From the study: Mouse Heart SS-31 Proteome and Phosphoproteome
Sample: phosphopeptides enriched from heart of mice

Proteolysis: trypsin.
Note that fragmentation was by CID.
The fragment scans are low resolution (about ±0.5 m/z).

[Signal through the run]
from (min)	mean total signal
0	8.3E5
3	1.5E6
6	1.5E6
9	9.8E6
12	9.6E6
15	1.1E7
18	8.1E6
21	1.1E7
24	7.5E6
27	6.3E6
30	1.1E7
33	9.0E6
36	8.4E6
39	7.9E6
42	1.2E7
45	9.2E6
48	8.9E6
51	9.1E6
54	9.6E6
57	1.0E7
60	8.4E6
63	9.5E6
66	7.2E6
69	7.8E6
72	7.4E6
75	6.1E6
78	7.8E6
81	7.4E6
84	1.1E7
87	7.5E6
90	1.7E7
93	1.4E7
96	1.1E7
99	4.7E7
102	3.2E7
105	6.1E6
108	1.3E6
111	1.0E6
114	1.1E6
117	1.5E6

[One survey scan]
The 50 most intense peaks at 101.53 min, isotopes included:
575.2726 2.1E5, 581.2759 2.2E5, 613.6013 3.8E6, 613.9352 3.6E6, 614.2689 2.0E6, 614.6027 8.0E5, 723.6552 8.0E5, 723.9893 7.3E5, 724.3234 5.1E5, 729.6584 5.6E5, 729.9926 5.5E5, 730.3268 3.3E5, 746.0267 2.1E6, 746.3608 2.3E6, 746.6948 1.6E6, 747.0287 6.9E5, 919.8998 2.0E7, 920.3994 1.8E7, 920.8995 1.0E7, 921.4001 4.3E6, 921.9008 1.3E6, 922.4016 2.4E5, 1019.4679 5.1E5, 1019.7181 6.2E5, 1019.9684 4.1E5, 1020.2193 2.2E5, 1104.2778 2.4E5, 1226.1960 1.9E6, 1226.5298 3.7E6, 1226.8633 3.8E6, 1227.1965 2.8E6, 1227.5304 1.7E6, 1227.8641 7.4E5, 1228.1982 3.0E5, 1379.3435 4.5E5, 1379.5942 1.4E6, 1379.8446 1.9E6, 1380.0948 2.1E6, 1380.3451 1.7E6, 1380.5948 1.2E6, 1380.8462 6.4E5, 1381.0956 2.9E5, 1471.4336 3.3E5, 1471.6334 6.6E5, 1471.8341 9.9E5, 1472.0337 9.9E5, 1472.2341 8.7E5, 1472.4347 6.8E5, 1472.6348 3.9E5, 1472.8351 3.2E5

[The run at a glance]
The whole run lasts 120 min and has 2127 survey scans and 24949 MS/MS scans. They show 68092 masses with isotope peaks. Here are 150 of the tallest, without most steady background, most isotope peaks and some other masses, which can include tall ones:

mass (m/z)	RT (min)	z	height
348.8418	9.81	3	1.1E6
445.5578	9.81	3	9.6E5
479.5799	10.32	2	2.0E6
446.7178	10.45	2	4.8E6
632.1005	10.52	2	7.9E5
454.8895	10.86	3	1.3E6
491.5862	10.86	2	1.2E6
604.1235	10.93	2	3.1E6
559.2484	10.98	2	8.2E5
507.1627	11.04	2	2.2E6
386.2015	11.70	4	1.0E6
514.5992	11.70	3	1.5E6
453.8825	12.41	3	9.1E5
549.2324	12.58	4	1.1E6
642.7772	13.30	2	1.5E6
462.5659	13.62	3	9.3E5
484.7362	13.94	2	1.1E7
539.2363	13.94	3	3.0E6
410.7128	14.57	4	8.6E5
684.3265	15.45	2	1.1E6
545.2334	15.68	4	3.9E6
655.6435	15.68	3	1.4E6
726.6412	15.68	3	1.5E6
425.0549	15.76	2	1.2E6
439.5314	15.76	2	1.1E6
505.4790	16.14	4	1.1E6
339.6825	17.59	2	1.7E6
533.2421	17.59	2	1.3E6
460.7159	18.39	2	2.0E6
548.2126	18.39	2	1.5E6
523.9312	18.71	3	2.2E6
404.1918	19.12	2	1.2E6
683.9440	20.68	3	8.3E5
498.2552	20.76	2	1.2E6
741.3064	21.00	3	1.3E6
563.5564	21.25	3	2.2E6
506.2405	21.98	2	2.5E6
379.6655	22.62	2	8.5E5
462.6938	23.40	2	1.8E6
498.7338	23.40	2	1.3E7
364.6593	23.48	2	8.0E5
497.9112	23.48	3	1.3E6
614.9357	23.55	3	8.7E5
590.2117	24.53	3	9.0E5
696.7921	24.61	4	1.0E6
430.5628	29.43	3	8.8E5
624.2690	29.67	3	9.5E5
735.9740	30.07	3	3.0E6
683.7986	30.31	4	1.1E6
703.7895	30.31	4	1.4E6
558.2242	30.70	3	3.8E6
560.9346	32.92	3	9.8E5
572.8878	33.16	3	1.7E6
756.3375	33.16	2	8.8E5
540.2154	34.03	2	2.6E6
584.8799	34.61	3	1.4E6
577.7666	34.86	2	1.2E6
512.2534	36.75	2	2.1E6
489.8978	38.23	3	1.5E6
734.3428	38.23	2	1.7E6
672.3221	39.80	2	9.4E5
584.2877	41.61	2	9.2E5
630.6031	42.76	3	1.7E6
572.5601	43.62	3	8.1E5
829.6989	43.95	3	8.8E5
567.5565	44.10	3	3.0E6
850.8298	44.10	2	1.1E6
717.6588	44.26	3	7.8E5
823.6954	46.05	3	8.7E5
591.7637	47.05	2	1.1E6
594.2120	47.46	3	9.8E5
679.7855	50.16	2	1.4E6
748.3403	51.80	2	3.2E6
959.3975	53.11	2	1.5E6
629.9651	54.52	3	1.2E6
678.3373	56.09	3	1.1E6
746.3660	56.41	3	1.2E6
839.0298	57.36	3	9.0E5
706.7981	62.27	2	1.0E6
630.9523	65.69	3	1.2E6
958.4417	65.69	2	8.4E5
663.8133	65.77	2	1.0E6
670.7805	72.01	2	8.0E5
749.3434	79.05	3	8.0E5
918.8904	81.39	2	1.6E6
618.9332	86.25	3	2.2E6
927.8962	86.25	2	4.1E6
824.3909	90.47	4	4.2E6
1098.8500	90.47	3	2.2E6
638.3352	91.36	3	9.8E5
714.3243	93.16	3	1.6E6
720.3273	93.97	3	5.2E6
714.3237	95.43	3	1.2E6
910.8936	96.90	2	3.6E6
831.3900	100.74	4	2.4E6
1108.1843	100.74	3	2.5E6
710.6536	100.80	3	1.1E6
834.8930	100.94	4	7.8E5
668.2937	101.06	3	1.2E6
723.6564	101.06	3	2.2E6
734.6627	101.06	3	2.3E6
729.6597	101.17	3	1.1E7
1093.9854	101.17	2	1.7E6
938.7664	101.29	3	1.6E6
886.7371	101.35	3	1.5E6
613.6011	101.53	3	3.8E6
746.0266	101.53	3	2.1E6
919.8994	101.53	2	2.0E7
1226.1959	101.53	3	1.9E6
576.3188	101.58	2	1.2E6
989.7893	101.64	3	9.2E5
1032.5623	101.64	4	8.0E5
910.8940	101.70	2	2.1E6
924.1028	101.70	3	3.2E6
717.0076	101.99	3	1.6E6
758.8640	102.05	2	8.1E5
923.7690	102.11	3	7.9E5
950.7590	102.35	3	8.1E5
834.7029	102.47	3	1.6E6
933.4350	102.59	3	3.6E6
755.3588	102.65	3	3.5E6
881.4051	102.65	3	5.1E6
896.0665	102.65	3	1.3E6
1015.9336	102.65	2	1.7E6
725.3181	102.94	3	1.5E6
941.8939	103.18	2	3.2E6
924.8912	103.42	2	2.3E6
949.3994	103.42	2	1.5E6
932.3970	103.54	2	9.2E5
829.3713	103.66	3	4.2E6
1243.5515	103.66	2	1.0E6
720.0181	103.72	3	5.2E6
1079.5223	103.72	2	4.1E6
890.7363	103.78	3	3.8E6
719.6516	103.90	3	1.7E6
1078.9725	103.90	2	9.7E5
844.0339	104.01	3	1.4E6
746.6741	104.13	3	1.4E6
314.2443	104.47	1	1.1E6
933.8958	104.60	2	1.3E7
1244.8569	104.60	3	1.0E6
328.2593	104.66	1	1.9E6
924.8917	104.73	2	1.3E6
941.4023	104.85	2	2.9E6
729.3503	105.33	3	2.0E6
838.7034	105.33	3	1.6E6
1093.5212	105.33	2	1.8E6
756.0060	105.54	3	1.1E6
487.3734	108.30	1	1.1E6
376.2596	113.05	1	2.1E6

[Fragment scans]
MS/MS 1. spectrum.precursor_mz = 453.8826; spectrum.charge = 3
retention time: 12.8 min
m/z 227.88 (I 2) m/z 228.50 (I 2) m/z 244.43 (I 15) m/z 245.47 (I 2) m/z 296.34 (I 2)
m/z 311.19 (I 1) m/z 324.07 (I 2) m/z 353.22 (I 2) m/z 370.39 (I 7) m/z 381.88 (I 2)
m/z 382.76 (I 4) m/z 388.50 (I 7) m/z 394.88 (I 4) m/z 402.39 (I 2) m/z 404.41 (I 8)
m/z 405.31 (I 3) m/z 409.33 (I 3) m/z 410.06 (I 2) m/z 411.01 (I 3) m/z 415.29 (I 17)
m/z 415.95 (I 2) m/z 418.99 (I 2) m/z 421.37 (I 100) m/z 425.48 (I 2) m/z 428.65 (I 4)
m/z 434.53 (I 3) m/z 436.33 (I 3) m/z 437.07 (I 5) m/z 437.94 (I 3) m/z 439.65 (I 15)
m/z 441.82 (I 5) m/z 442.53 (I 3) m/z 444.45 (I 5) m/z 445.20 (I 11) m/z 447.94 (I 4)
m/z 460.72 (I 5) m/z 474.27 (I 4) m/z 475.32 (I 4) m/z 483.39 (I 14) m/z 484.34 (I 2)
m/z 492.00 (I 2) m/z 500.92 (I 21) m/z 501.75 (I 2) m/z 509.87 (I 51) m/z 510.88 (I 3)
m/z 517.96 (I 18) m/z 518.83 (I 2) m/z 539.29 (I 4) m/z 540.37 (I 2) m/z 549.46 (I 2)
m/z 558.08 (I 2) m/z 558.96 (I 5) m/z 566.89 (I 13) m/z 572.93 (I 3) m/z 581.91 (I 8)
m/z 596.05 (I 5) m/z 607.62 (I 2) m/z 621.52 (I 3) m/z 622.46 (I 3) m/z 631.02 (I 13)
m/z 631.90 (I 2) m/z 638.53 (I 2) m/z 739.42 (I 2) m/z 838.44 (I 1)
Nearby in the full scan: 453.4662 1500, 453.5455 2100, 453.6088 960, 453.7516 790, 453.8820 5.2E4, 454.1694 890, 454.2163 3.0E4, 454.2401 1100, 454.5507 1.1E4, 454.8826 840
Rank 1: VKS(ph)PETVKS(ph)PK (confident)
Protein: Titin (Ttn, A2ASS6)
What each peak is: 244.43 (y2) | 539.29 (y4) | 739.42 (y6) | 370.39 (y6^2) | 483.39 (y8^2) | 566.89 (y9^2) | 631.02 (y10^2) | 517.96 (y9-H3PO4^2) | 509.87 (b9-H3PO4^2) | 421.37 (precursor-H3PO4^3)

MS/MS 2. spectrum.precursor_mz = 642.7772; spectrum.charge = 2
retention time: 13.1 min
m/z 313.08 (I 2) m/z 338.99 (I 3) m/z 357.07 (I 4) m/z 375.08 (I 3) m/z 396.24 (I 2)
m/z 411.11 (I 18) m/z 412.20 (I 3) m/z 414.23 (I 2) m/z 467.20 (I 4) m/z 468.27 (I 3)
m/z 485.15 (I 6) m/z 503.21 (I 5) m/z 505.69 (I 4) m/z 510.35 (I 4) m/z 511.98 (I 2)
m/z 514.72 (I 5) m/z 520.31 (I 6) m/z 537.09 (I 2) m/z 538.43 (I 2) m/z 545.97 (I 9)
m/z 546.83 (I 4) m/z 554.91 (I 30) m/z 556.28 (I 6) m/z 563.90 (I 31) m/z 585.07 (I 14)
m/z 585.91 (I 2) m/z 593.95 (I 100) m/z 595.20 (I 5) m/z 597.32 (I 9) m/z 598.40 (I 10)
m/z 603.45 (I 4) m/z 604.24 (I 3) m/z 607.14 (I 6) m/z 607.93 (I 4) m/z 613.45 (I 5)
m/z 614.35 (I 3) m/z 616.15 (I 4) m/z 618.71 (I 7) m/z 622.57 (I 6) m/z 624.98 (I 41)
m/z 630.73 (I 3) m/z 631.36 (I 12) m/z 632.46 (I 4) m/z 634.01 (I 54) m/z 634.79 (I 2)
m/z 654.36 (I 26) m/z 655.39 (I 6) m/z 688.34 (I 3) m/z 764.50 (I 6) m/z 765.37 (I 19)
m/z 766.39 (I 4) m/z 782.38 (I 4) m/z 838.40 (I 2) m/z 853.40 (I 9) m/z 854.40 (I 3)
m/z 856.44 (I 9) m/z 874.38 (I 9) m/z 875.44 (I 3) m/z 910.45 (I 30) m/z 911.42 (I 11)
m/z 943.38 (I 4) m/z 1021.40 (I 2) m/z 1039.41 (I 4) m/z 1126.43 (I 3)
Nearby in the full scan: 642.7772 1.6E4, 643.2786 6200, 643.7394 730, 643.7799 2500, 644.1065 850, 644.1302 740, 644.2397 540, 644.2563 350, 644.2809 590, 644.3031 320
Rank 1: ASSEGAQGSVS(ph)PK (confident)
Protein: LIM domain-binding protein 3 (Ldb3, Q9JKS4)
What each peak is: 411.11 (y3) | 510.35 (y4) | 597.32 (y5) | 654.36 (y6) | 782.38 (y7) | 853.40 (y8) | 910.45 (y9) | 1039.41 (y10) | 520.31 (y10^2) | 1126.43 (y11) | 563.90 (y11^2) | 503.21 (b6) | 631.36 (b7) | 688.34 (b8) | 874.38 (b10) | 313.08 (y3-H3PO4) | 556.28 (y6-H3PO4) | 765.37 (y7-NH3) | 1021.40 (y10-H2O) | 554.91 (y11-H2O^2) | 598.40 (y12-H2O^2) | 414.23 (b5-H2O) | 485.15 (b6-H2O) | 856.44 (b10-H2O) | 943.38 (b11-H3PO4) | 593.95 (precursor-H3PO4^2) | 634.01 (precursor-H2O^2) | 632.46 (b7 M+1) | 655.39 (y6 M+1) | 766.39 (y7-NH3 M+1) | 854.40 (y8 M+1) | 875.44 (b10 M+1) | 911.42 (y9 M+1)

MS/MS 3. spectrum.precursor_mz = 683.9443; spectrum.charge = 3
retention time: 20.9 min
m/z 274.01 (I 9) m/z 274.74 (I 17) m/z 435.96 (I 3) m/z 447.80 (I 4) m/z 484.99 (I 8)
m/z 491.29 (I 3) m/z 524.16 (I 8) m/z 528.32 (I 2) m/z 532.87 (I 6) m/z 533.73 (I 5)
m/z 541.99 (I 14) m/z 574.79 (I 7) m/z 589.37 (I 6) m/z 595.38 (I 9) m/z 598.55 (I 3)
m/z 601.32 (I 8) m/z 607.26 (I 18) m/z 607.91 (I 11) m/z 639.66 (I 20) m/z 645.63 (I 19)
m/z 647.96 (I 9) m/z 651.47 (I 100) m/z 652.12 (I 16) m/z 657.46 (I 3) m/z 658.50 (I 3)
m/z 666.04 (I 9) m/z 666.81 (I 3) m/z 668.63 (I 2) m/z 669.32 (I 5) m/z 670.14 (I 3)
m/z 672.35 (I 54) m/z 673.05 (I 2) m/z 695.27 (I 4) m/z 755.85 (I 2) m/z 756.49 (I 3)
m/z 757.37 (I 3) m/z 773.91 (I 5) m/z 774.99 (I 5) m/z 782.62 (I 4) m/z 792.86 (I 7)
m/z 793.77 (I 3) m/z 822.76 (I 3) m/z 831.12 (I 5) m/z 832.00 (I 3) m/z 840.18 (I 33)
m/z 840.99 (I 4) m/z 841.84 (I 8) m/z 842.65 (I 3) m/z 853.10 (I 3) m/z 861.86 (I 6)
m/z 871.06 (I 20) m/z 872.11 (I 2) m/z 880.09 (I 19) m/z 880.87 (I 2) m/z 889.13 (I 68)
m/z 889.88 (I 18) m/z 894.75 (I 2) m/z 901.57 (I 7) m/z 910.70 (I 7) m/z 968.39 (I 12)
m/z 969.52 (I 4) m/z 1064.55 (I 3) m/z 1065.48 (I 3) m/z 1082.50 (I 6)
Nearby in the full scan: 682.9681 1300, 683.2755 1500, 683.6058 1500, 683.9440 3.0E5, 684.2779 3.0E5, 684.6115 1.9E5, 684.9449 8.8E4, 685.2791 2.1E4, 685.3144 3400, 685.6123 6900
Rank 1: VMHTQC(cam)HSTPDS(ph)AEDVR (confident)
Protein: Alpha-2-HS-glycoprotein (Ahsg, P29699)
What each peak is: 274.01 (y2) | 871.06 (y7) | 968.39 (y8) | 841.84 (y14^2) | 607.26 (y15^3) | 491.29 (b8^2) | 1082.50 (b9) | 541.99 (b9^2) | 647.96 (b11^2) | 792.86 (y14-H3PO4^2) | 840.18 (b15-H3PO4^2) | 880.09 (b15-H2O^2 or b15-NH3^2) | 889.13 (b15^2 or b16-H3PO4^2) | 651.47 (precursor-H3PO4^3) | 872.11 (y7 M+1) | 969.52 (y8 M+1)

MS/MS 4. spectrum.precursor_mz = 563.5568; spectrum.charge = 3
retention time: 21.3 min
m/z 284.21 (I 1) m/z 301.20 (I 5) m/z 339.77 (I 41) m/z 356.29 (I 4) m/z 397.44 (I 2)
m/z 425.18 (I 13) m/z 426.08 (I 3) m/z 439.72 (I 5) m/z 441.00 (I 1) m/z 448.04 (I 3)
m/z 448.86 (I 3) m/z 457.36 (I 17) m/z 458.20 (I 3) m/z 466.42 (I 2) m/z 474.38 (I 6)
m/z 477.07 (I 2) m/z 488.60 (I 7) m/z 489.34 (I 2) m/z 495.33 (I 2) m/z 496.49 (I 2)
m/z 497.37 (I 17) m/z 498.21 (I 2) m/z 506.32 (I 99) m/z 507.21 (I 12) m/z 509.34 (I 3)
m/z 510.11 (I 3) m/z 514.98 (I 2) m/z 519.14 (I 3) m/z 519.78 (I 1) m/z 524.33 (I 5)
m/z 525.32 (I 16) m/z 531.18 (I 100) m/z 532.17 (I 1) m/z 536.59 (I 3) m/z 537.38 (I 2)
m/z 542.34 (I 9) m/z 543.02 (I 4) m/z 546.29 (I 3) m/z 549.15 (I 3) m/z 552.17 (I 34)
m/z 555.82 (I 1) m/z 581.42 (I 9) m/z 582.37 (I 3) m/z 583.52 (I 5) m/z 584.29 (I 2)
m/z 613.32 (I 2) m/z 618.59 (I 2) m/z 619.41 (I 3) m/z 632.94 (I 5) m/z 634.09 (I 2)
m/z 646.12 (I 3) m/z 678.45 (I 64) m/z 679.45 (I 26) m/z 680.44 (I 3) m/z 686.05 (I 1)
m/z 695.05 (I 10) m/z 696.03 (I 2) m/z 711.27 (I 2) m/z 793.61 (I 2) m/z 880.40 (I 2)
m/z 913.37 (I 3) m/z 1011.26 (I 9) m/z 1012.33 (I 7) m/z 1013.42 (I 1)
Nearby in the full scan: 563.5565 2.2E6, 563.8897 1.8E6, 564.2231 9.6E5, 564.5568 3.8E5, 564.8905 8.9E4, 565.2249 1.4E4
Rank 1: YHGHS(ph)M(ox)SDPGVSYR (probable)
Protein: Pyruvate dehydrogenase E1 component subunit alpha, somatic form, mitochondrial (Pdha1, P35486)
What each peak is: 425.18 (y3) | 524.33 (y4) | 581.42 (y5) | 678.45 (y6) | 339.77 (y6^2) | 793.61 (y7) | 695.05 (y12^2) | 301.20 (b2) | 1011.26 (b8) | 506.32 (b8^2) | 632.94 (b11^2) | 646.12 (y12-H3PO4^2) | 711.27 (b6-H3PO4) | 356.29 (b6-H3PO4^2) | 913.37 (b8-H3PO4) | 457.36 (b8-H3PO4^2) | 497.37 (b8-H2O^2) | 531.18 (precursor-H3PO4^3) | 426.08 (y3 M+1) | 582.37 (y5 M+1) | 679.45 (y6 M+1) | 1012.33 (b8 M+1)

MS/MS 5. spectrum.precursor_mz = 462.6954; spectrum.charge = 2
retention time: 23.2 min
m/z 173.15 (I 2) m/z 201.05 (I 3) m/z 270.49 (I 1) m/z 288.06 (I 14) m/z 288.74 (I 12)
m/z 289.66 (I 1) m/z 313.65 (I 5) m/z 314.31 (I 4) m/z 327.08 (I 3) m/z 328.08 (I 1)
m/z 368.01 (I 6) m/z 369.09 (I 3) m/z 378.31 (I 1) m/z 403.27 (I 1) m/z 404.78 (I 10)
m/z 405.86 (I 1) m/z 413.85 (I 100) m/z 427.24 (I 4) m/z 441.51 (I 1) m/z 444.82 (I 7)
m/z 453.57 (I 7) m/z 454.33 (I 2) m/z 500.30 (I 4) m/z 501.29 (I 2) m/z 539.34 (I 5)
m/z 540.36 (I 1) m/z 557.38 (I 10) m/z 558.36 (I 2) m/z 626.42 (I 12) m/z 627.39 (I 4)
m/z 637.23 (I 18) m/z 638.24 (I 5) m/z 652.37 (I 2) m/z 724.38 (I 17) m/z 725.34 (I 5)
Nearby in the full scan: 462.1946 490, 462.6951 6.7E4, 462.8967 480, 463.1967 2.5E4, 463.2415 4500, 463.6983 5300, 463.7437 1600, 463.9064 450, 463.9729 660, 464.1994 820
Rank 1: AES(ph)GPDLR (confident)
Protein: Desmoplakin (Dsp, E9Q557)
What each peak is: 288.06 (y2) | 403.27 (y3) | 500.30 (y4) | 557.38 (y5) | 724.38 (y6) | 427.24 (y7^2) | 201.05 (b2) | 368.01 (b3) | 637.23 (b6) | 626.42 (y6-H3PO4) | 313.65 (y6-H3PO4^2) | 327.08 (b4-H3PO4) | 652.37 (b7-H3PO4) | 413.85 (precursor-H3PO4^2) | 501.29 (y4 M+1) | 558.36 (y5 M+1) | 627.39 (y6-H3PO4 M+1) | 638.24 (b6 M+1) | 725.34 (y6 M+1)

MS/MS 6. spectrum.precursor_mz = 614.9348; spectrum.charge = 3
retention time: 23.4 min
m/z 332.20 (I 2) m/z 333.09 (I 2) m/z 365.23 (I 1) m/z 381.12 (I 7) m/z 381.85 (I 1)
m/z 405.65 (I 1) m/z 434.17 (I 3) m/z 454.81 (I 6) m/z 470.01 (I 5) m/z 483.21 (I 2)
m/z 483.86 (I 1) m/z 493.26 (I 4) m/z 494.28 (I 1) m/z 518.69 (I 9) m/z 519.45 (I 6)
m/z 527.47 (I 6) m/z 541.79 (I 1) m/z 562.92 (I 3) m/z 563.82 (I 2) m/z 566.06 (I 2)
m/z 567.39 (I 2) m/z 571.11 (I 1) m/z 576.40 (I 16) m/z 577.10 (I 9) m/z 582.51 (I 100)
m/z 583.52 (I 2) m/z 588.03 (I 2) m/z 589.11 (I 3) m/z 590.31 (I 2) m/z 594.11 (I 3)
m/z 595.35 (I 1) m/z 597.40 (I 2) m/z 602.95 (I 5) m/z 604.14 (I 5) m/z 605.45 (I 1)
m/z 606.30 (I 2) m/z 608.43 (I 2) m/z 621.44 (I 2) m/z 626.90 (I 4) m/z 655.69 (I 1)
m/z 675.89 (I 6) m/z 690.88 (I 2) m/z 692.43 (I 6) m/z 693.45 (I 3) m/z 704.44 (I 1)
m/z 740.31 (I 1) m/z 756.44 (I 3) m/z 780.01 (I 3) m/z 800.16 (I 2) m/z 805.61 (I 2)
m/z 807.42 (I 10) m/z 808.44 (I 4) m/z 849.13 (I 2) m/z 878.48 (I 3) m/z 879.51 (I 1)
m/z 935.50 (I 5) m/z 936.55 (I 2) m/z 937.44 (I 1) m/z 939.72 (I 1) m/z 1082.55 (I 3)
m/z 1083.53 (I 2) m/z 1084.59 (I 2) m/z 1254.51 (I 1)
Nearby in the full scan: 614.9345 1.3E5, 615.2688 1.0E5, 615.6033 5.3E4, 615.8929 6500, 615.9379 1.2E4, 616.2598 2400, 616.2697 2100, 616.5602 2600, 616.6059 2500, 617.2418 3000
Rank 1: KRHS(ph)GDFGADAQGAMSK (confident)
Protein: Myoglobin (Mb, P04247)
What each peak is: 493.26 (y5) | 692.43 (y7) | 807.42 (y8) | 878.48 (y9) | 935.50 (y10) | 1082.55 (y11) | 780.01 (y15^2) | 381.12 (b6^2) | 454.81 (b7^2) | 483.21 (b8^2) | 518.69 (b9^2) | 576.40 (b10^2) | 675.89 (b12^2) | 434.17 (b8-H3PO4^2) | 527.47 (b10-H3PO4^2) | 567.39 (b10-H2O^2) | 562.92 (b11-H3PO4^2) | 602.95 (b11-H2O^2) | 626.90 (b12-H3PO4^2) | 756.44 (b15-H3PO4^2) | 582.51 (precursor-H3PO4^3) | 494.28 (y5 M+1) | 693.45 (y7 M+1) | 808.44 (y8 M+1) | 879.51 (y9 M+1) | 936.55 (y10 M+1) | 1083.53 (y11 M+1)

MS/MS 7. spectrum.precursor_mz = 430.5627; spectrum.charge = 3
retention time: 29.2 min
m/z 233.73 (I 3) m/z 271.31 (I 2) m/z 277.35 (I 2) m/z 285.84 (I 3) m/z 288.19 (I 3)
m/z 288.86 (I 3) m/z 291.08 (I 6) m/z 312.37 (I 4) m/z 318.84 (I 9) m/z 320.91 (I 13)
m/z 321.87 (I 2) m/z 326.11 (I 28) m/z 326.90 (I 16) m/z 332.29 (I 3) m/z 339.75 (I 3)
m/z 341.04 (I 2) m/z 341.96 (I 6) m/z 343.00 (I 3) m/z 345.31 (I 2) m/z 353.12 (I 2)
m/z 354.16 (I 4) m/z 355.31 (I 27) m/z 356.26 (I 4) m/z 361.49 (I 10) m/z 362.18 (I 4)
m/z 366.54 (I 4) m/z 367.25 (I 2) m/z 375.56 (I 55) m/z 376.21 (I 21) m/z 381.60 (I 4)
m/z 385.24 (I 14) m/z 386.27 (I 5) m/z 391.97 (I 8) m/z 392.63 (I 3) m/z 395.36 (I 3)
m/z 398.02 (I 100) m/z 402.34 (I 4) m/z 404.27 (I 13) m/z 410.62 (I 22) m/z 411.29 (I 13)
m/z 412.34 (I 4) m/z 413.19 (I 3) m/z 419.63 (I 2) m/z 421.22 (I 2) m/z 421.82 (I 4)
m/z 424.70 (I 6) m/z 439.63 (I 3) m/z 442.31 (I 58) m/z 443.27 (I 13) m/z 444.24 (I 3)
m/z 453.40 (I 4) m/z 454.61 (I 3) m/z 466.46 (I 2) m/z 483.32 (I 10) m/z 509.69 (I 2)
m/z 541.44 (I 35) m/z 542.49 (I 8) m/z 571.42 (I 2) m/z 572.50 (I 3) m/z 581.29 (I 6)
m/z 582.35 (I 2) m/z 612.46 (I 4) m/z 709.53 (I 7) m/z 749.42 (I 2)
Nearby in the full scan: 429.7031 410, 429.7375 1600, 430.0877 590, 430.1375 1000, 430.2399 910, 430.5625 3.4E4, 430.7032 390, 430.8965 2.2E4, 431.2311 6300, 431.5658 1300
Rank 1: RKS(ph)EPAVGPLR (confident)
Protein: Isoform 2 of Sorbin and SH3 domain-containing protein 2 (Sorbs2, Q3UTJ2-2) (or a close relative)
What each peak is: 288.19 (y2) | 385.24 (y3) | 442.31 (y4) | 541.44 (y5) | 612.46 (y6) | 709.53 (y7) | 355.31 (y7^2) | 581.29 (b4) | 749.42 (b6) | 483.32 (b4-H3PO4) | 326.11 (b6-H3PO4^2) | 376.21 (b7-H3PO4^2) | 404.27 (b8-H3PO4^2) | 398.02 (precursor-H3PO4^3) | 386.27 (y3 M+1) | 443.27 (y4 M+1) | 542.49 (y5 M+1) | 582.35 (b4 M+1)

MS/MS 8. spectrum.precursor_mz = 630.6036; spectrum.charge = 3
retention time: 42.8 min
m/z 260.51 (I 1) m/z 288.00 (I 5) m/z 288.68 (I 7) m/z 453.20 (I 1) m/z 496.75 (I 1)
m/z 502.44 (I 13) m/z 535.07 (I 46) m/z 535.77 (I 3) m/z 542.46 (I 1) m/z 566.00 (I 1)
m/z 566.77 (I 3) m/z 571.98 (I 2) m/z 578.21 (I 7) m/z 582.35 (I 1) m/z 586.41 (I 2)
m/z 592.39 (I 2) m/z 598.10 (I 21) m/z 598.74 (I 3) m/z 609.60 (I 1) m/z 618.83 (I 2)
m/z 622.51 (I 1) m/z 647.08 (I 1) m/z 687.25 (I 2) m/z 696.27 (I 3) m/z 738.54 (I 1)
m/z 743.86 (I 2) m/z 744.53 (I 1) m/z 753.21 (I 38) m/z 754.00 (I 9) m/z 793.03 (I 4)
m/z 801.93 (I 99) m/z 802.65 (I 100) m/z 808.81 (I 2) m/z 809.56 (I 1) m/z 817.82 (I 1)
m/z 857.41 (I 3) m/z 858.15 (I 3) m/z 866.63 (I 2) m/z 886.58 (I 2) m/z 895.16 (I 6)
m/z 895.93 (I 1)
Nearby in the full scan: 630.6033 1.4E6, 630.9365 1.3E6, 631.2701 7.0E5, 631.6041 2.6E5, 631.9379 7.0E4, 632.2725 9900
Rank 1: TGEPDEEEGTFRSS(ph)IR (possible); alternatively TGEPDEEEGTFRS(ph)SIR (possible); alternatively TGEPDEEEGT(ph)FRSSIR (unlikely)
Protein: Phospholemman (Fxyd1, Q9Z239)
What each peak is, taking the likeliest candidate: 566.77 (y9^2) | 753.21 (y12^2) | 535.07 (y13^3) | 895.16 (y15^2) | 857.41 (y14-H2O^2) | 801.93 (y13^2 or b14^2) | 598.10 (precursor-H3PO4^3)

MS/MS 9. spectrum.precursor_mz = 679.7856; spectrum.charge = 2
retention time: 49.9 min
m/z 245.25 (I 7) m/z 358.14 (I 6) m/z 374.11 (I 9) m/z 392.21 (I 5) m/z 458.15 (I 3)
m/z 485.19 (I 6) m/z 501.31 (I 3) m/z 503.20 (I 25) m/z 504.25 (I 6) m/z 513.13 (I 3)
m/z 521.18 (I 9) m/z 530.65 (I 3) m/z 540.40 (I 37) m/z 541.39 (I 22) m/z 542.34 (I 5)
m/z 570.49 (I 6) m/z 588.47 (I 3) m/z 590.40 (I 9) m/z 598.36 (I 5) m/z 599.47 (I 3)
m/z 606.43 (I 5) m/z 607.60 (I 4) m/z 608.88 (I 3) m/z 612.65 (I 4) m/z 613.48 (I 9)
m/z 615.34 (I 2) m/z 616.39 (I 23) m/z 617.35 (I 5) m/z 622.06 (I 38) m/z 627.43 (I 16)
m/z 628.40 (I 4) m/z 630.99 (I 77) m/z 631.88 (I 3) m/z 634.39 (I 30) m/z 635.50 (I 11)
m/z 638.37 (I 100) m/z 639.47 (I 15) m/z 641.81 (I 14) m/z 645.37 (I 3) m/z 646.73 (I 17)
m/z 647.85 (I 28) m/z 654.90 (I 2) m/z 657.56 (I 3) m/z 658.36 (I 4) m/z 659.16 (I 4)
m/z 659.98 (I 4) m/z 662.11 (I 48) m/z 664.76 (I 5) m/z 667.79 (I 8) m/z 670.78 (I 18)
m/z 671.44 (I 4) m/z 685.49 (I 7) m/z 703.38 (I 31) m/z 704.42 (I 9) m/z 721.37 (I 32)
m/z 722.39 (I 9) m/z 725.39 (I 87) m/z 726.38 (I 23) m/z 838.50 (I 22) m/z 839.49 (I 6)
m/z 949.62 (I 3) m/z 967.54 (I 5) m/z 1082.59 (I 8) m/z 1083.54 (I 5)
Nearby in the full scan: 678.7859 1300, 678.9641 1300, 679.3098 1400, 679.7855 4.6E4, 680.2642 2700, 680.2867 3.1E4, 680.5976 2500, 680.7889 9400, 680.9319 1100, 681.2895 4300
Rank 1: EFDELSPS(ph)AQR (confident)
Protein: Sarcoplasmic/endoplasmic reticulum calcium ATPase 2 (Atp2a2, O55143)
What each peak is: 638.37 (y5) | 725.39 (y6) | 838.50 (y7) | 967.54 (y8) | 1082.59 (y9) | 615.34 (y10^2) | 392.21 (b3) | 521.18 (b4) | 634.39 (b5) | 721.37 (b6) | 540.40 (y5-H3PO4) | 627.43 (y6-H3PO4) | 503.20 (b4-H2O) | 616.39 (b5-H2O) | 703.38 (b6-H2O) | 374.11 (b3-H2O or y3) | 630.99 (precursor-H3PO4^2) | 670.78 (precursor-H2O^2) | 617.35 (b5-H2O M+1) | 628.40 (y6-H3PO4 M+1) | 635.50 (b5 M+1) | 639.47 (y5 M+1) | 704.42 (b6-H2O M+1) | 722.39 (b6 M+1) | 726.38 (y6 M+1) | 839.49 (y7 M+1) | 1083.54 (y9 M+1)

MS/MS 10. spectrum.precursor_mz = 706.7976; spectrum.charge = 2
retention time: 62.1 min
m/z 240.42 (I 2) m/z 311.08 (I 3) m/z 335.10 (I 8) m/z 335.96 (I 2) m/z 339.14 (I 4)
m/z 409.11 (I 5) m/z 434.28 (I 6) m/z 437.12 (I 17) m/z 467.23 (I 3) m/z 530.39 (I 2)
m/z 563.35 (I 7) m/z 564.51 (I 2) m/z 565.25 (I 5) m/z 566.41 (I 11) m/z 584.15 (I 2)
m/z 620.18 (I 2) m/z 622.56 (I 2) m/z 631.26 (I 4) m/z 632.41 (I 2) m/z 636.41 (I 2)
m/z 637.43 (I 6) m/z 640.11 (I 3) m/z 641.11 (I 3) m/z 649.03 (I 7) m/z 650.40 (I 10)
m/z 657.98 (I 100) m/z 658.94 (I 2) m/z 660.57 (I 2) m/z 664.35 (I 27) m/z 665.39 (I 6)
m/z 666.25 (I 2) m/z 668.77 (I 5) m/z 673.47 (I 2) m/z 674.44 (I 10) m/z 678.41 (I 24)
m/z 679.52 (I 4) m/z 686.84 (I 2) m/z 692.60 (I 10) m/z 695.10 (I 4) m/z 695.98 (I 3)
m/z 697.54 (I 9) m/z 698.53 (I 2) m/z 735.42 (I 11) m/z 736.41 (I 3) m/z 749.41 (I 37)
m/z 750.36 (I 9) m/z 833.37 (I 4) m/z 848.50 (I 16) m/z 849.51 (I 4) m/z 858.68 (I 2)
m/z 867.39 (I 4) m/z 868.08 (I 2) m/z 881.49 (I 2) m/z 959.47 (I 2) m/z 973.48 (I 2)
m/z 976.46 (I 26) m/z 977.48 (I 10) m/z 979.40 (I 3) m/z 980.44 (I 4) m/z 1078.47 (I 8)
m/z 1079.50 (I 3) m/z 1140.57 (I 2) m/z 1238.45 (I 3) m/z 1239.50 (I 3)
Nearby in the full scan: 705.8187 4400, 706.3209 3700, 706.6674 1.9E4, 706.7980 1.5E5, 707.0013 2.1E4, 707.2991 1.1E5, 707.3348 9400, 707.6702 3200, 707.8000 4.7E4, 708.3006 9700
Rank 1: (ac)-AS(ph)GVQVADEVC(cam)R (confident)
Protein: Destrin (Dstn, Q9R0P5)
What each peak is: 335.10 (y2) | 434.28 (y3) | 563.35 (y4) | 678.41 (y5) | 749.41 (y6) | 848.50 (y7) | 976.46 (y8) | 650.40 (y11^2) | 437.12 (b4) | 565.25 (b5) | 664.35 (b6) | 735.42 (b7) | 979.40 (b9) | 1078.47 (b10) | 1238.45 (b11) | 339.14 (b4-H3PO4) | 467.23 (b5-H3PO4) | 566.41 (b6-H3PO4) | 637.43 (b7-H3PO4) | 833.37 (b8-NH3) | 881.49 (b9-H3PO4) | 980.44 (b10-H3PO4) | 1140.57 (b11-H3PO4) | 409.11 (a4) | 657.98 (precursor-H3PO4^2) | 564.51 (y4 M+1) | 665.39 (b6 M+1) | 679.52 (y5 M+1) | 736.41 (b7 M+1) | 750.36 (y6 M+1) | 849.51 (y7 M+1) | 977.48 (y8 M+1) | 1079.50 (b10 M+1)

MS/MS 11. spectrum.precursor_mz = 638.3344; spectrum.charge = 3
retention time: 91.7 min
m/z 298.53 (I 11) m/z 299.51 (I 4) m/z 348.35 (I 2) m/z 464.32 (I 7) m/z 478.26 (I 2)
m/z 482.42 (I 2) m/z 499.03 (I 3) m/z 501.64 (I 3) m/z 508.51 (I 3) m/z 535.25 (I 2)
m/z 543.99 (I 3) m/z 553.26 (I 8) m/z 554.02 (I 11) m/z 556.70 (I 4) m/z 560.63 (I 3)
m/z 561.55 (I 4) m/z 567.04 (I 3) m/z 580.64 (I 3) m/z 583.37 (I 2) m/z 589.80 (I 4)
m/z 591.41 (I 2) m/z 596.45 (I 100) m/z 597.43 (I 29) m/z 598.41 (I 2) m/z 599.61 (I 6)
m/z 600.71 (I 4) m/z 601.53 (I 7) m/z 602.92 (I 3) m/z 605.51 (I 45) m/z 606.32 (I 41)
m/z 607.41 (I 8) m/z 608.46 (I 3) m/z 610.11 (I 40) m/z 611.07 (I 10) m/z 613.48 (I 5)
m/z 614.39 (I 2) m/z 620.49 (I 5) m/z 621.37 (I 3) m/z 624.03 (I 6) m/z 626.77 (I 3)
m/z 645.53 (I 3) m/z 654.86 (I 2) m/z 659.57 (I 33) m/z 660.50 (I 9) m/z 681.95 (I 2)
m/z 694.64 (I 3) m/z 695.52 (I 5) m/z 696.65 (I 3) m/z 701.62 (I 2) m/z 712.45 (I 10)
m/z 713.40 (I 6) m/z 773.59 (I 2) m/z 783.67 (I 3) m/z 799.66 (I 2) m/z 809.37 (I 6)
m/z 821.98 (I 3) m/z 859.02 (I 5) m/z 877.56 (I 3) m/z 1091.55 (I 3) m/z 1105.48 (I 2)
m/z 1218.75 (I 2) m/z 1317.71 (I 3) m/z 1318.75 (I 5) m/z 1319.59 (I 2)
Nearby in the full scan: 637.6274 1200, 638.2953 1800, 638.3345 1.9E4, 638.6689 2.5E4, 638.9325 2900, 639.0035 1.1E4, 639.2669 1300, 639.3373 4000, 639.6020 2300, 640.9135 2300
Rank 1: AAS(ph)PAKPSSLDLVPNLPR (probable)
Protein: Synaptopodin (Synpo, Q8CC35)
What each peak is: 596.45 (y5) | 695.52 (y6) | 478.26 (b5) | 1105.48 (b11) | 1218.75 (b12) | 610.11 (b12^2) | 1317.71 (b13) | 659.57 (b13^2) | 508.51 (b6-H3PO4) | 298.53 (y5^2 or b10-H3PO4^3) | 597.43 (y5 M+1) | 696.65 (y6 M+1)

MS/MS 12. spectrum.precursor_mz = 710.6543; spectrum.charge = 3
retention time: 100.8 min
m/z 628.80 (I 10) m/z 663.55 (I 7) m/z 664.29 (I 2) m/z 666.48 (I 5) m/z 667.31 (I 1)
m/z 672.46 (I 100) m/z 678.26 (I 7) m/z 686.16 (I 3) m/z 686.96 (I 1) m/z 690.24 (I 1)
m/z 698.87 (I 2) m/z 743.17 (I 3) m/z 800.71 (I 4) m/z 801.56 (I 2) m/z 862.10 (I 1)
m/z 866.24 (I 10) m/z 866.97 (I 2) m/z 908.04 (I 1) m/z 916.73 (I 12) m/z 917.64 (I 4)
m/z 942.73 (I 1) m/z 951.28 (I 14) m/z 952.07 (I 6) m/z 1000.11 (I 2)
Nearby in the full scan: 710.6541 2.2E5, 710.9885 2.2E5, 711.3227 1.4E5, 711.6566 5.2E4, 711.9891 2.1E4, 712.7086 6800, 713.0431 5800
Rank 1: YKAISEELDHALNDMTS(ph)I (likely); alternatively YKAISEELDHALNDMT(ph)SI (unlikely); alternatively YKAIS(ph)EELDHALNDMTSI (unlikely)
Protein: Tropomyosin alpha-1 chain (Tpm1, P58771)
What each peak is, taking the likeliest candidate: 686.16 (b12^2) | 800.71 (b14^2) | 866.24 (b15^2) | 916.73 (b16^2) | 951.28 (b17-H3PO4^2)

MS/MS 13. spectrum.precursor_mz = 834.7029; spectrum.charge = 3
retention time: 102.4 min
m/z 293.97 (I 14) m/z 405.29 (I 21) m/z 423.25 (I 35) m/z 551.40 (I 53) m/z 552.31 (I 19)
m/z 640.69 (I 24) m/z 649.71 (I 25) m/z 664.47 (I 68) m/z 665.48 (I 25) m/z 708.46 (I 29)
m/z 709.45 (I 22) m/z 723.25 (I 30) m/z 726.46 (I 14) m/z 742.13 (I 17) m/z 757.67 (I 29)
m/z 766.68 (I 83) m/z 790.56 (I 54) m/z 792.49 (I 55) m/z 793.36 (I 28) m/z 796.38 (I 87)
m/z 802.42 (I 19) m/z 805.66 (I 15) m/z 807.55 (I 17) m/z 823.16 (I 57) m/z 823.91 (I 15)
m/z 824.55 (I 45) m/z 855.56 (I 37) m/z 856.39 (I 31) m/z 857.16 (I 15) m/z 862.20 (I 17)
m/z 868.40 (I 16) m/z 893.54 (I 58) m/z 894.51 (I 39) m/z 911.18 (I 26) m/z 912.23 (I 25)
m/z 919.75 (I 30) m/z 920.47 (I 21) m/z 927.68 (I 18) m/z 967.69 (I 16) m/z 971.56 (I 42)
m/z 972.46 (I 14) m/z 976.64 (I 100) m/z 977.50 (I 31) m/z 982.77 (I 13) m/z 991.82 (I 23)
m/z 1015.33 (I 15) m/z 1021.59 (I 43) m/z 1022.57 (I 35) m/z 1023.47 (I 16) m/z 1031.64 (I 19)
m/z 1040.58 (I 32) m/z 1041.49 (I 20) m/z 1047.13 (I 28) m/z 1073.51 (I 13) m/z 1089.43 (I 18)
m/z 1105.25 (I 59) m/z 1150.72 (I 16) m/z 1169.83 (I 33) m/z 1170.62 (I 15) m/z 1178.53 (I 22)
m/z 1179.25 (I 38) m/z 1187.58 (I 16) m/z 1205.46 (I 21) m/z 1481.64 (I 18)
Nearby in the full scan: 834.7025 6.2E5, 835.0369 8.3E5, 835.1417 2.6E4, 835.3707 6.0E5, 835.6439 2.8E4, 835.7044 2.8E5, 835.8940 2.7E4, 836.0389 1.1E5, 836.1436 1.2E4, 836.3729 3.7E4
Rank 1: IEGGSS(ph)NVFSM(ox)FEQTQIQEFK (possible); alternatively IEGGS(ph)SNVFSM(ox)FEQTQIQEFK (possible)
Protein: Myosin regulatory light chain 2, ventricular/cardiac muscle isoform (Myl2, P51667)
What each peak is, taking the likeliest candidate: 423.25 (y3) | 551.40 (y4) | 664.47 (y5) | 792.49 (y6) | 893.54 (y7) | 1021.59 (y8) | 1150.72 (y9) | 649.71 (y10^2) | 723.25 (y11^2) | 766.68 (y12^2) | 1073.51 (y17^2) | 971.56 (b9) | 1205.46 (b11) | 1481.64 (b13) | 805.66 (b14^2) | 976.64 (b17^2) | 1040.58 (b18^2) | 1105.25 (b19^2) | 1178.53 (b20^2) | 405.29 (y3-H2O) | 726.46 (b8-H3PO4) | 911.18 (b16-H2O^2) | 927.68 (b17-H3PO4^2) | 967.69 (b17-H2O^2) | 991.82 (b18-H3PO4^2) | 1031.64 (b18-H2O^2) | 1169.83 (b20-H2O^2) | 796.38 (b14-H2O^2 or a8) | 802.42 (precursor-H3PO4^3) | 552.31 (y4 M+1) | 665.48 (y5 M+1) | 793.36 (y6 M+1) | 894.51 (y7 M+1) | 972.46 (b9 M+1)

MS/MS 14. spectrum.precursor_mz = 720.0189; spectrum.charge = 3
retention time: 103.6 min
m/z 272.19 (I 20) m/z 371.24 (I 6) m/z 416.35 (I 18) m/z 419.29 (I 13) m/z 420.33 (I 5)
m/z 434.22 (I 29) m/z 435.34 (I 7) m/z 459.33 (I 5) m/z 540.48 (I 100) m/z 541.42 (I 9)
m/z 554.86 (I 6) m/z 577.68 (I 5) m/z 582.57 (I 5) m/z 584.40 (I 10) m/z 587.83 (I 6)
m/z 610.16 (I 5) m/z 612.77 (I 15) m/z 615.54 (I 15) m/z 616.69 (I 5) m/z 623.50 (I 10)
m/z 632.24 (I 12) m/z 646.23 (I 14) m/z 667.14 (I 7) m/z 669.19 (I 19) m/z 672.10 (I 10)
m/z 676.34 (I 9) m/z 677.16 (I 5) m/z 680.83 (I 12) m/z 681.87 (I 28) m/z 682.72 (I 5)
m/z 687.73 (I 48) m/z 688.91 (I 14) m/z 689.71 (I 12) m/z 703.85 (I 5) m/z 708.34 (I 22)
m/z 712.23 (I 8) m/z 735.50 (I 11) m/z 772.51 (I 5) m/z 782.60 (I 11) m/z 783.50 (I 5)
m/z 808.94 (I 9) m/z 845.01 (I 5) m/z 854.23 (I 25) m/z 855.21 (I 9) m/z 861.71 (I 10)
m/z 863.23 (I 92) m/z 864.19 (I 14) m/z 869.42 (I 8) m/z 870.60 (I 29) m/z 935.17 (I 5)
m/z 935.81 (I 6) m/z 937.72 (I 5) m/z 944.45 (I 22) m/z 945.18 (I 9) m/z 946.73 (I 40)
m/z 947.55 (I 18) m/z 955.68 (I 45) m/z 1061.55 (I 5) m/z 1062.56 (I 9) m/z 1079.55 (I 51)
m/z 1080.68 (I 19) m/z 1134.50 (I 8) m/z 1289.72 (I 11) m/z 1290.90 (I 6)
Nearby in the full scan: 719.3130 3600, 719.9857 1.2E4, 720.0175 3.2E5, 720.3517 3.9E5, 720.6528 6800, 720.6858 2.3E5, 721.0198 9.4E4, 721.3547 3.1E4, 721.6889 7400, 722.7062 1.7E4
Rank 1: TFGGAPGFSLGSPLSS(ph)PVFPR (probable)
Protein: Desmin (Des, P31001)
What each peak is: 272.19 (y2) | 419.29 (y3) | 869.42 (y7) | 612.77 (y11^2) | 669.19 (y12^2) | 712.23 (y13^2) | 863.23 (y16^2) | 955.68 (y19^2) | 434.22 (b5) | 735.50 (b8) | 540.48 (b12^2) | 1289.72 (b14) | 870.60 (b18^2) | 1062.56 (y9-NH3) | 946.73 (y19-H2O^2) | 459.33 (b10-H2O^2) | 935.17 (b19-H2O^2) | 1079.55 (y9 or b12) | 687.73 (precursor-H3PO4^3) | 420.33 (y3 M+1) | 1290.90 (b14 M+1)

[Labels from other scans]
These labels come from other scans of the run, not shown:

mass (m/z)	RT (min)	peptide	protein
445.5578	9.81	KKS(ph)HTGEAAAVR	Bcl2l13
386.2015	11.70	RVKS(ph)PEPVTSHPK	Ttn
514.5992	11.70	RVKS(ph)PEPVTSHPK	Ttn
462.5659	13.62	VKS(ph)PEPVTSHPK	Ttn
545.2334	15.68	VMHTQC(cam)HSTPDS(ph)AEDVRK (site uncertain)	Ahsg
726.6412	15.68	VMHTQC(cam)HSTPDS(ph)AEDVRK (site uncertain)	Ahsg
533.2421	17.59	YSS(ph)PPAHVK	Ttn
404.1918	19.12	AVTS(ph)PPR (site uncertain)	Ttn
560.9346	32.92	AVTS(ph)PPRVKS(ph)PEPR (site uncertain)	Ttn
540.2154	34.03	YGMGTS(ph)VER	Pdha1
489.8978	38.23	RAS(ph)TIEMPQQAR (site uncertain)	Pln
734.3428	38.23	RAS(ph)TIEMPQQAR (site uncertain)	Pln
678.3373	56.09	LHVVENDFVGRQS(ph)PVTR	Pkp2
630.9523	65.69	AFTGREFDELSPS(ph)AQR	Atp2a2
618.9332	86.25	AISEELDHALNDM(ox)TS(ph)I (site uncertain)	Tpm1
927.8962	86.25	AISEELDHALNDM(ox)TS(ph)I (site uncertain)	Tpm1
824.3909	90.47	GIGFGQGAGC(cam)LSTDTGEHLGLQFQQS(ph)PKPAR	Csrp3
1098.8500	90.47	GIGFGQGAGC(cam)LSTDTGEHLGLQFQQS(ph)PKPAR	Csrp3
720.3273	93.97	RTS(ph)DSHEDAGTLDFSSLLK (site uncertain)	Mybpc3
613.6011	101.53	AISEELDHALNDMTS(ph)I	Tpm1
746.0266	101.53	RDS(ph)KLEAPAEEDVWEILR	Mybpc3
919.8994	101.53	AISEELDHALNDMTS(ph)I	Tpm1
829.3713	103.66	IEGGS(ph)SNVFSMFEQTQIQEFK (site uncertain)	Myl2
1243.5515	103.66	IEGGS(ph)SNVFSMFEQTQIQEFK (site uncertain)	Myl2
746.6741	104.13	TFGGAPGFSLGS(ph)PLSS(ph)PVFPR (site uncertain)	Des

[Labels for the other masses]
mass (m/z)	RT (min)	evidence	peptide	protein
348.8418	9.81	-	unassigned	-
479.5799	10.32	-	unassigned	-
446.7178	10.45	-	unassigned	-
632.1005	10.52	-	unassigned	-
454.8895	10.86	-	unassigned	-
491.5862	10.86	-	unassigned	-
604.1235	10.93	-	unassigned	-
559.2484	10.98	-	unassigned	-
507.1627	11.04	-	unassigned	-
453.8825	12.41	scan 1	VKS(ph)PETVKS(ph)PK	Ttn
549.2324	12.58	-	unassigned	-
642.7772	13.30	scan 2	ASSEGAQGSVS(ph)PK	Ldb3
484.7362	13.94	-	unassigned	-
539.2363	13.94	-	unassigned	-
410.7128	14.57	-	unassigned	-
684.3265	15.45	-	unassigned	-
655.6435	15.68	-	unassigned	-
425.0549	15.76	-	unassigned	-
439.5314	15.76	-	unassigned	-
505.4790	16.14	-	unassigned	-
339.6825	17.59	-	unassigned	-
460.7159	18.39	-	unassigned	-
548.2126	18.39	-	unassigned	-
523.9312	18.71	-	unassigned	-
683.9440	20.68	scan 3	VMHTQC(cam)HSTPDS(ph)AEDVR	Ahsg
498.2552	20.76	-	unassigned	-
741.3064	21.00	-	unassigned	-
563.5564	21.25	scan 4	YHGHS(ph)M(ox)SDPGVSYR	Pdha1
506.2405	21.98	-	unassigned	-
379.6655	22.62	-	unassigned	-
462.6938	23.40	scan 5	AES(ph)GPDLR	Dsp
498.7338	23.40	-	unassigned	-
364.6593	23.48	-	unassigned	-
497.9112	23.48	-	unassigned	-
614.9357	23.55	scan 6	KRHS(ph)GDFGADAQGAMSK	Mb
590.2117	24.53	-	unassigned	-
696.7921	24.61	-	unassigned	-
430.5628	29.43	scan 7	RKS(ph)EPAVGPLR	Sorbs2 (or a close relative)
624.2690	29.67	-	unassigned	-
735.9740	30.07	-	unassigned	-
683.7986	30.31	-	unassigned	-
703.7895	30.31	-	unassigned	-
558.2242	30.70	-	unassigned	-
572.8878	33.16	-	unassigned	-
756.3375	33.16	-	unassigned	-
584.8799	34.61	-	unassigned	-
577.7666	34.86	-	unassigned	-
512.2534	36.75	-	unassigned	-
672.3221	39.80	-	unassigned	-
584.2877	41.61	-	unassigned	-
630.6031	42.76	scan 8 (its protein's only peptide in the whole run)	TGEPDEEEGTFRSS(ph)IR (site uncertain)	Fxyd1 (rests on one peptide)
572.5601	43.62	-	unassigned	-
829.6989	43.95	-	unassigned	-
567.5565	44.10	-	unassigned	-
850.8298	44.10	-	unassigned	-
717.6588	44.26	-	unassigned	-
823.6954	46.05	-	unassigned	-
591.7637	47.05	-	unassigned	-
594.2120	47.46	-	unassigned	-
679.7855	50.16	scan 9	EFDELSPS(ph)AQR	Atp2a2
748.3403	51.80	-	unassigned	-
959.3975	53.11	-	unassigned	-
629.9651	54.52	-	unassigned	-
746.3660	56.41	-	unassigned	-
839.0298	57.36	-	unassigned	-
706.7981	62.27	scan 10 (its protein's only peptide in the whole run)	(ac)-AS(ph)GVQVADEVC(cam)R	Dstn (rests on one peptide)
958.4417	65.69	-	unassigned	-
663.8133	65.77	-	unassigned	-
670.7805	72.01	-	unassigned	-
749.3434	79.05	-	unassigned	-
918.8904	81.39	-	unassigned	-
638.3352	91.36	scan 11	AAS(ph)PAKPSSLDLVPNLPR	Synpo
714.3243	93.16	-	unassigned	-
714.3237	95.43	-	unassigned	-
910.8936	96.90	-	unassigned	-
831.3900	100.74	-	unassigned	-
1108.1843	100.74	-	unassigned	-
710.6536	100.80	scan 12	YKAISEELDHALNDMTS(ph)I (site uncertain)	Tpm1
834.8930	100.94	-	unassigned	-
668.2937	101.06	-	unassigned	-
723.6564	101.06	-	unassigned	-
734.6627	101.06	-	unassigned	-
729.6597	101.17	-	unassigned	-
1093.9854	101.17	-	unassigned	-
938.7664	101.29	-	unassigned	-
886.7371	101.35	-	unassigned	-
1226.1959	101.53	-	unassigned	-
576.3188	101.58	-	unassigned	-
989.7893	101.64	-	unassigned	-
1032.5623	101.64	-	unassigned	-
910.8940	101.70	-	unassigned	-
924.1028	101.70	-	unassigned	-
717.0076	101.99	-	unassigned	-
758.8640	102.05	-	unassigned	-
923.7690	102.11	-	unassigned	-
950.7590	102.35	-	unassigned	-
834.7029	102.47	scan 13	IEGGSS(ph)NVFSM(ox)FEQTQIQEFK (site uncertain)	Myl2
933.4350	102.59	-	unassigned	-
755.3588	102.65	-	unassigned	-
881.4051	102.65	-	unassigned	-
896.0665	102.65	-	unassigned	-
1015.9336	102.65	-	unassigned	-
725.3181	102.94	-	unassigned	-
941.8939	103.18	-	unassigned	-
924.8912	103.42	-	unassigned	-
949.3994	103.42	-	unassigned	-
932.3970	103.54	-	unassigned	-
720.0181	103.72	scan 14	TFGGAPGFSLGSPLSS(ph)PVFPR	Des
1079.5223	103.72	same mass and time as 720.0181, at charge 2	TFGGAPGFSLGSPLSS(ph)PVFPR	Des
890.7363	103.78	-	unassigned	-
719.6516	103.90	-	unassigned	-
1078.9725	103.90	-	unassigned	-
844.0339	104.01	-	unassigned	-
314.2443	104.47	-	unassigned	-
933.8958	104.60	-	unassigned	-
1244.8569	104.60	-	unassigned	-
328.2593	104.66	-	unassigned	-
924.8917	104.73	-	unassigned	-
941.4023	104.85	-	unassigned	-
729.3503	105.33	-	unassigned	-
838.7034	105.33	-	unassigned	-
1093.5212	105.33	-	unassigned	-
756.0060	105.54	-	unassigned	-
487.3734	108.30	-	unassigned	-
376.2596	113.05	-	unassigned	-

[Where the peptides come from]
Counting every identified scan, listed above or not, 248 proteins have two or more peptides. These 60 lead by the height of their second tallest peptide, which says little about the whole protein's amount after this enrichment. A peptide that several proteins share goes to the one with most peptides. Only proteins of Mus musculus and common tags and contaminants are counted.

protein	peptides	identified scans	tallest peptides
Myosin-binding protein C, cardiac-type (Mybpc3, Q3UIK0)	16	47	1.1E7 5.2E6 2.1E6
Pyruvate dehydrogenase E1 component subunit alpha, somatic form, mitochondrial (Pdha1, P35486)	2	55	2.6E6 2.2E6
Titin (Ttn, A2ASS6)	41	96	1.7E6 1.5E6 1.3E6
Sarcoplasmic/endoplasmic reticulum calcium ATPase 2 (Atp2a2, O55143)	4	9	1.4E6 1.2E6 3.0E4
Tropomyosin alpha-1 chain (Tpm1, P58771)	14	73	2.0E7 1.1E6 1.0E5
Alpha-2-HS-glycoprotein (Ahsg, P29699)	4	27	1.5E6 8.3E5 1.3E5
Myozenin-2 (Myoz2, Q9JJW5)	7	19	8.8E5 6.0E5 1.4E5
Synaptopodin (Synpo, Q8CC35)	9	18	9.8E5 4.5E5 2.8E5
Caveolae-associated protein 1 (Cavin1, O54724)	7	15	6.4E5 4.4E5 2.2E5
Myoglobin (Mb, P04247)	13	41	8.7E5 4.1E5 3.4E5
Desmin (Des, P31001)	9	18	5.2E6 4.0E5 2.1E5
Monocarboxylate transporter 1 (Slc16a1, P53986)	6	11	4.6E5 3.8E5 4.4E4
Myosin regulatory light chain 2, ventricular/cardiac muscle isoform (Myl2, P51667)	13	45	1.6E6 3.3E5 2.0E5
Isoform 2 of Sorbin and SH3 domain-containing protein 2 (Sorbs2, Q3UTJ2-2) (or a close relative)	14	27	8.8E5 3.0E5 4.6E4
BAG family molecular chaperone regulator 3 (Bag3, Q9JLV1)	11	33	4.9E5 2.6E5 1.1E5
Myosin-6 (Myh6, Q02566)	59	87	2.9E5 2.2E5 1.9E5
Caveolae-associated protein 4 (Cavin4, A2AMM0)	4	6	5.7E5 2.2E5 4.9E4
Ras-related protein Rab-12 (Rab12, P35283)	2	3	2.2E5 2.1E5
Tensin-1 (Tns1, E9Q0S6)	16	35	5.7E5 2.0E5 1.7E5
Cysteine and glycine-rich protein 3 (Csrp3, P50462)	8	24	2.2E6 2.0E5 1.4E5
Palmdelphin (Palmd, Q9JHU2)	6	8	6.3E5 1.9E5 3.6E4
Actin-binding LIM protein 1 (Ablim1, Q8K4G5)	13	23	4.9E5 1.8E5 1.6E5
Caveolae-associated protein 2 (Cavin2, Q63918)	7	10	2.4E5 1.8E5 1.2E5
Obscurin (Obscn, A2AAJ9)	8	11	7.8E5 1.7E5 6.2E4
Protein NDRG2 (Ndrg2, Q9QYG0)	4	32	3.7E5 1.6E5 1.1E5
Creatine kinase S-type, mitochondrial (Ckmt2, Q6P8J7)	6	10	4.7E5 1.6E5 2.1E4
ADP/ATP translocase 1 (Slc25a4, P48962)	9	15	3.5E5 1.5E5 7.7E4
Catenin alpha-3 (Ctnna3, Q65CL1)	3	4	1.7E5 1.5E5 1.2E4
Synaptopodin-2 (Synpo2, Q91YE8)	5	11	4.8E5 1.4E5 1.3E5
Myomesin-1 (Myom1, Q62234)	5	9	5.1E5 1.4E5 3.4E4
Thyroid hormone receptor-associated protein 3 (Thrap3, Q569Z6)	4	4	1.6E5 1.4E5 7.6E4
Heat shock protein beta-1 (Hspb1, P14602)	2	4	5.1E5 1.4E5
Histidine rich calcium binding protein (Hrc, G5E8J6)	11	18	2.2E5 1.3E5 1.1E5
Bcl-2-associated transcription factor 1 (Bclaf1, Q8K019)	7	8	2.6E5 1.2E5 7.0E4
Actin, alpha cardiac muscle 1 (Actc1, P68033) (or a close relative)	12	19	2.6E5 1.1E5 8.5E4
Synaptopodin 2-like protein (Synpo2l, Q8BWB1)	10	15	3.5E5 1.1E5 6.3E4
Desmoplakin (Dsp, E9Q557)	6	9	1.8E6 1.1E5 3.6E4
Ryanodine receptor 2 (Ryr2, E9Q401)	4	7	1.4E5 1.1E5 0
LIM domain-binding protein 3 (Ldb3, Q9JKS4)	7	13	1.5E6 1.0E5 4.9E4
A-kinase anchor protein 1, mitochondrial (Akap1, O08715)	3	8	3.1E5 1.0E5 6.8E4
Isoform 3 of Titin (Ttn, A2ASS6-3)	8	11	2.0E5 9.6E4 2.7E4
NSFL1 cofactor p47 (Nsfl1c, Q9CZ44)	3	5	1.5E5 9.6E4 8.4E4
Nascent polypeptide-associated complex subunit alpha, muscle-specific form (Naca, P70670)	15	23	4.2E5 9.4E4 7.4E4
ATP synthase F(1) complex catalytic subunit beta, mitochondrial (Atp5f1b, P56480)	8	12	1.3E5 9.3E4 2.8E4
Sorbin and SH3 domain containing 1 (Sorbs1, A0A5F8MPJ2)	18	20	1.2E5 8.7E4 5.8E4
AHNAK nucleoprotein (Ahnak, E9Q616)	20	27	1.3E5 8.5E4 6.7E4
Phospholamban (Pln, P61014)	2	78	1.7E6 8.0E4
Myosin light chain 3 (Myl3, P09542)	9	10	9.7E4 8.0E4 3.8E4
Spectrin alpha chain, non-erythrocytic 1 (Sptan1, P16546)	4	4	1.7E5 7.8E4 1.9E4
Myomesin 2 (Myom2, Q14BI5)	5	6	2.3E5 7.1E4 4.3E4
Supervillin (Svil, Q8K4L3)	11	15	1.2E5 6.7E4 2.5E4
Striated muscle-specific serine/threonine-protein kinase (Speg, Q62407)	12	15	7.2E4 6.6E4 5.2E4
LIM domain only 7 (Lmo7, A0AAQ4VMW3)	6	9	2.8E5 6.5E4 5.0E4
Proline rich basic protein 1 (Prob1, A0A087WR45)	6	12	2.2E5 6.4E4 2.7E4
Ras-related protein R-Ras2 (Rras2, P62071)	4	4	1.4E5 6.4E4 0
Albumin (Alb, P07724)	13	17	1.3E5 6.3E4 5.6E4
Serine/arginine repetitive matrix protein 1 (Srrm1, Q52KI8)	7	8	3.8E5 6.1E4 5.5E4
Beta-globin (Hbb-bs, A8DUK4)	5	6	6.3E4 5.6E4 4.4E4
Lamina-associated polypeptide 2, isoforms beta/delta/epsilon/gamma (Tmpo, Q61029)	4	6	5.6E4 5.6E4 3.7E4
LIM and calponin homology domains-containing protein 1 (Limch1, Q3UH68)	3	5	6.8E4 5.6E4 5.4E4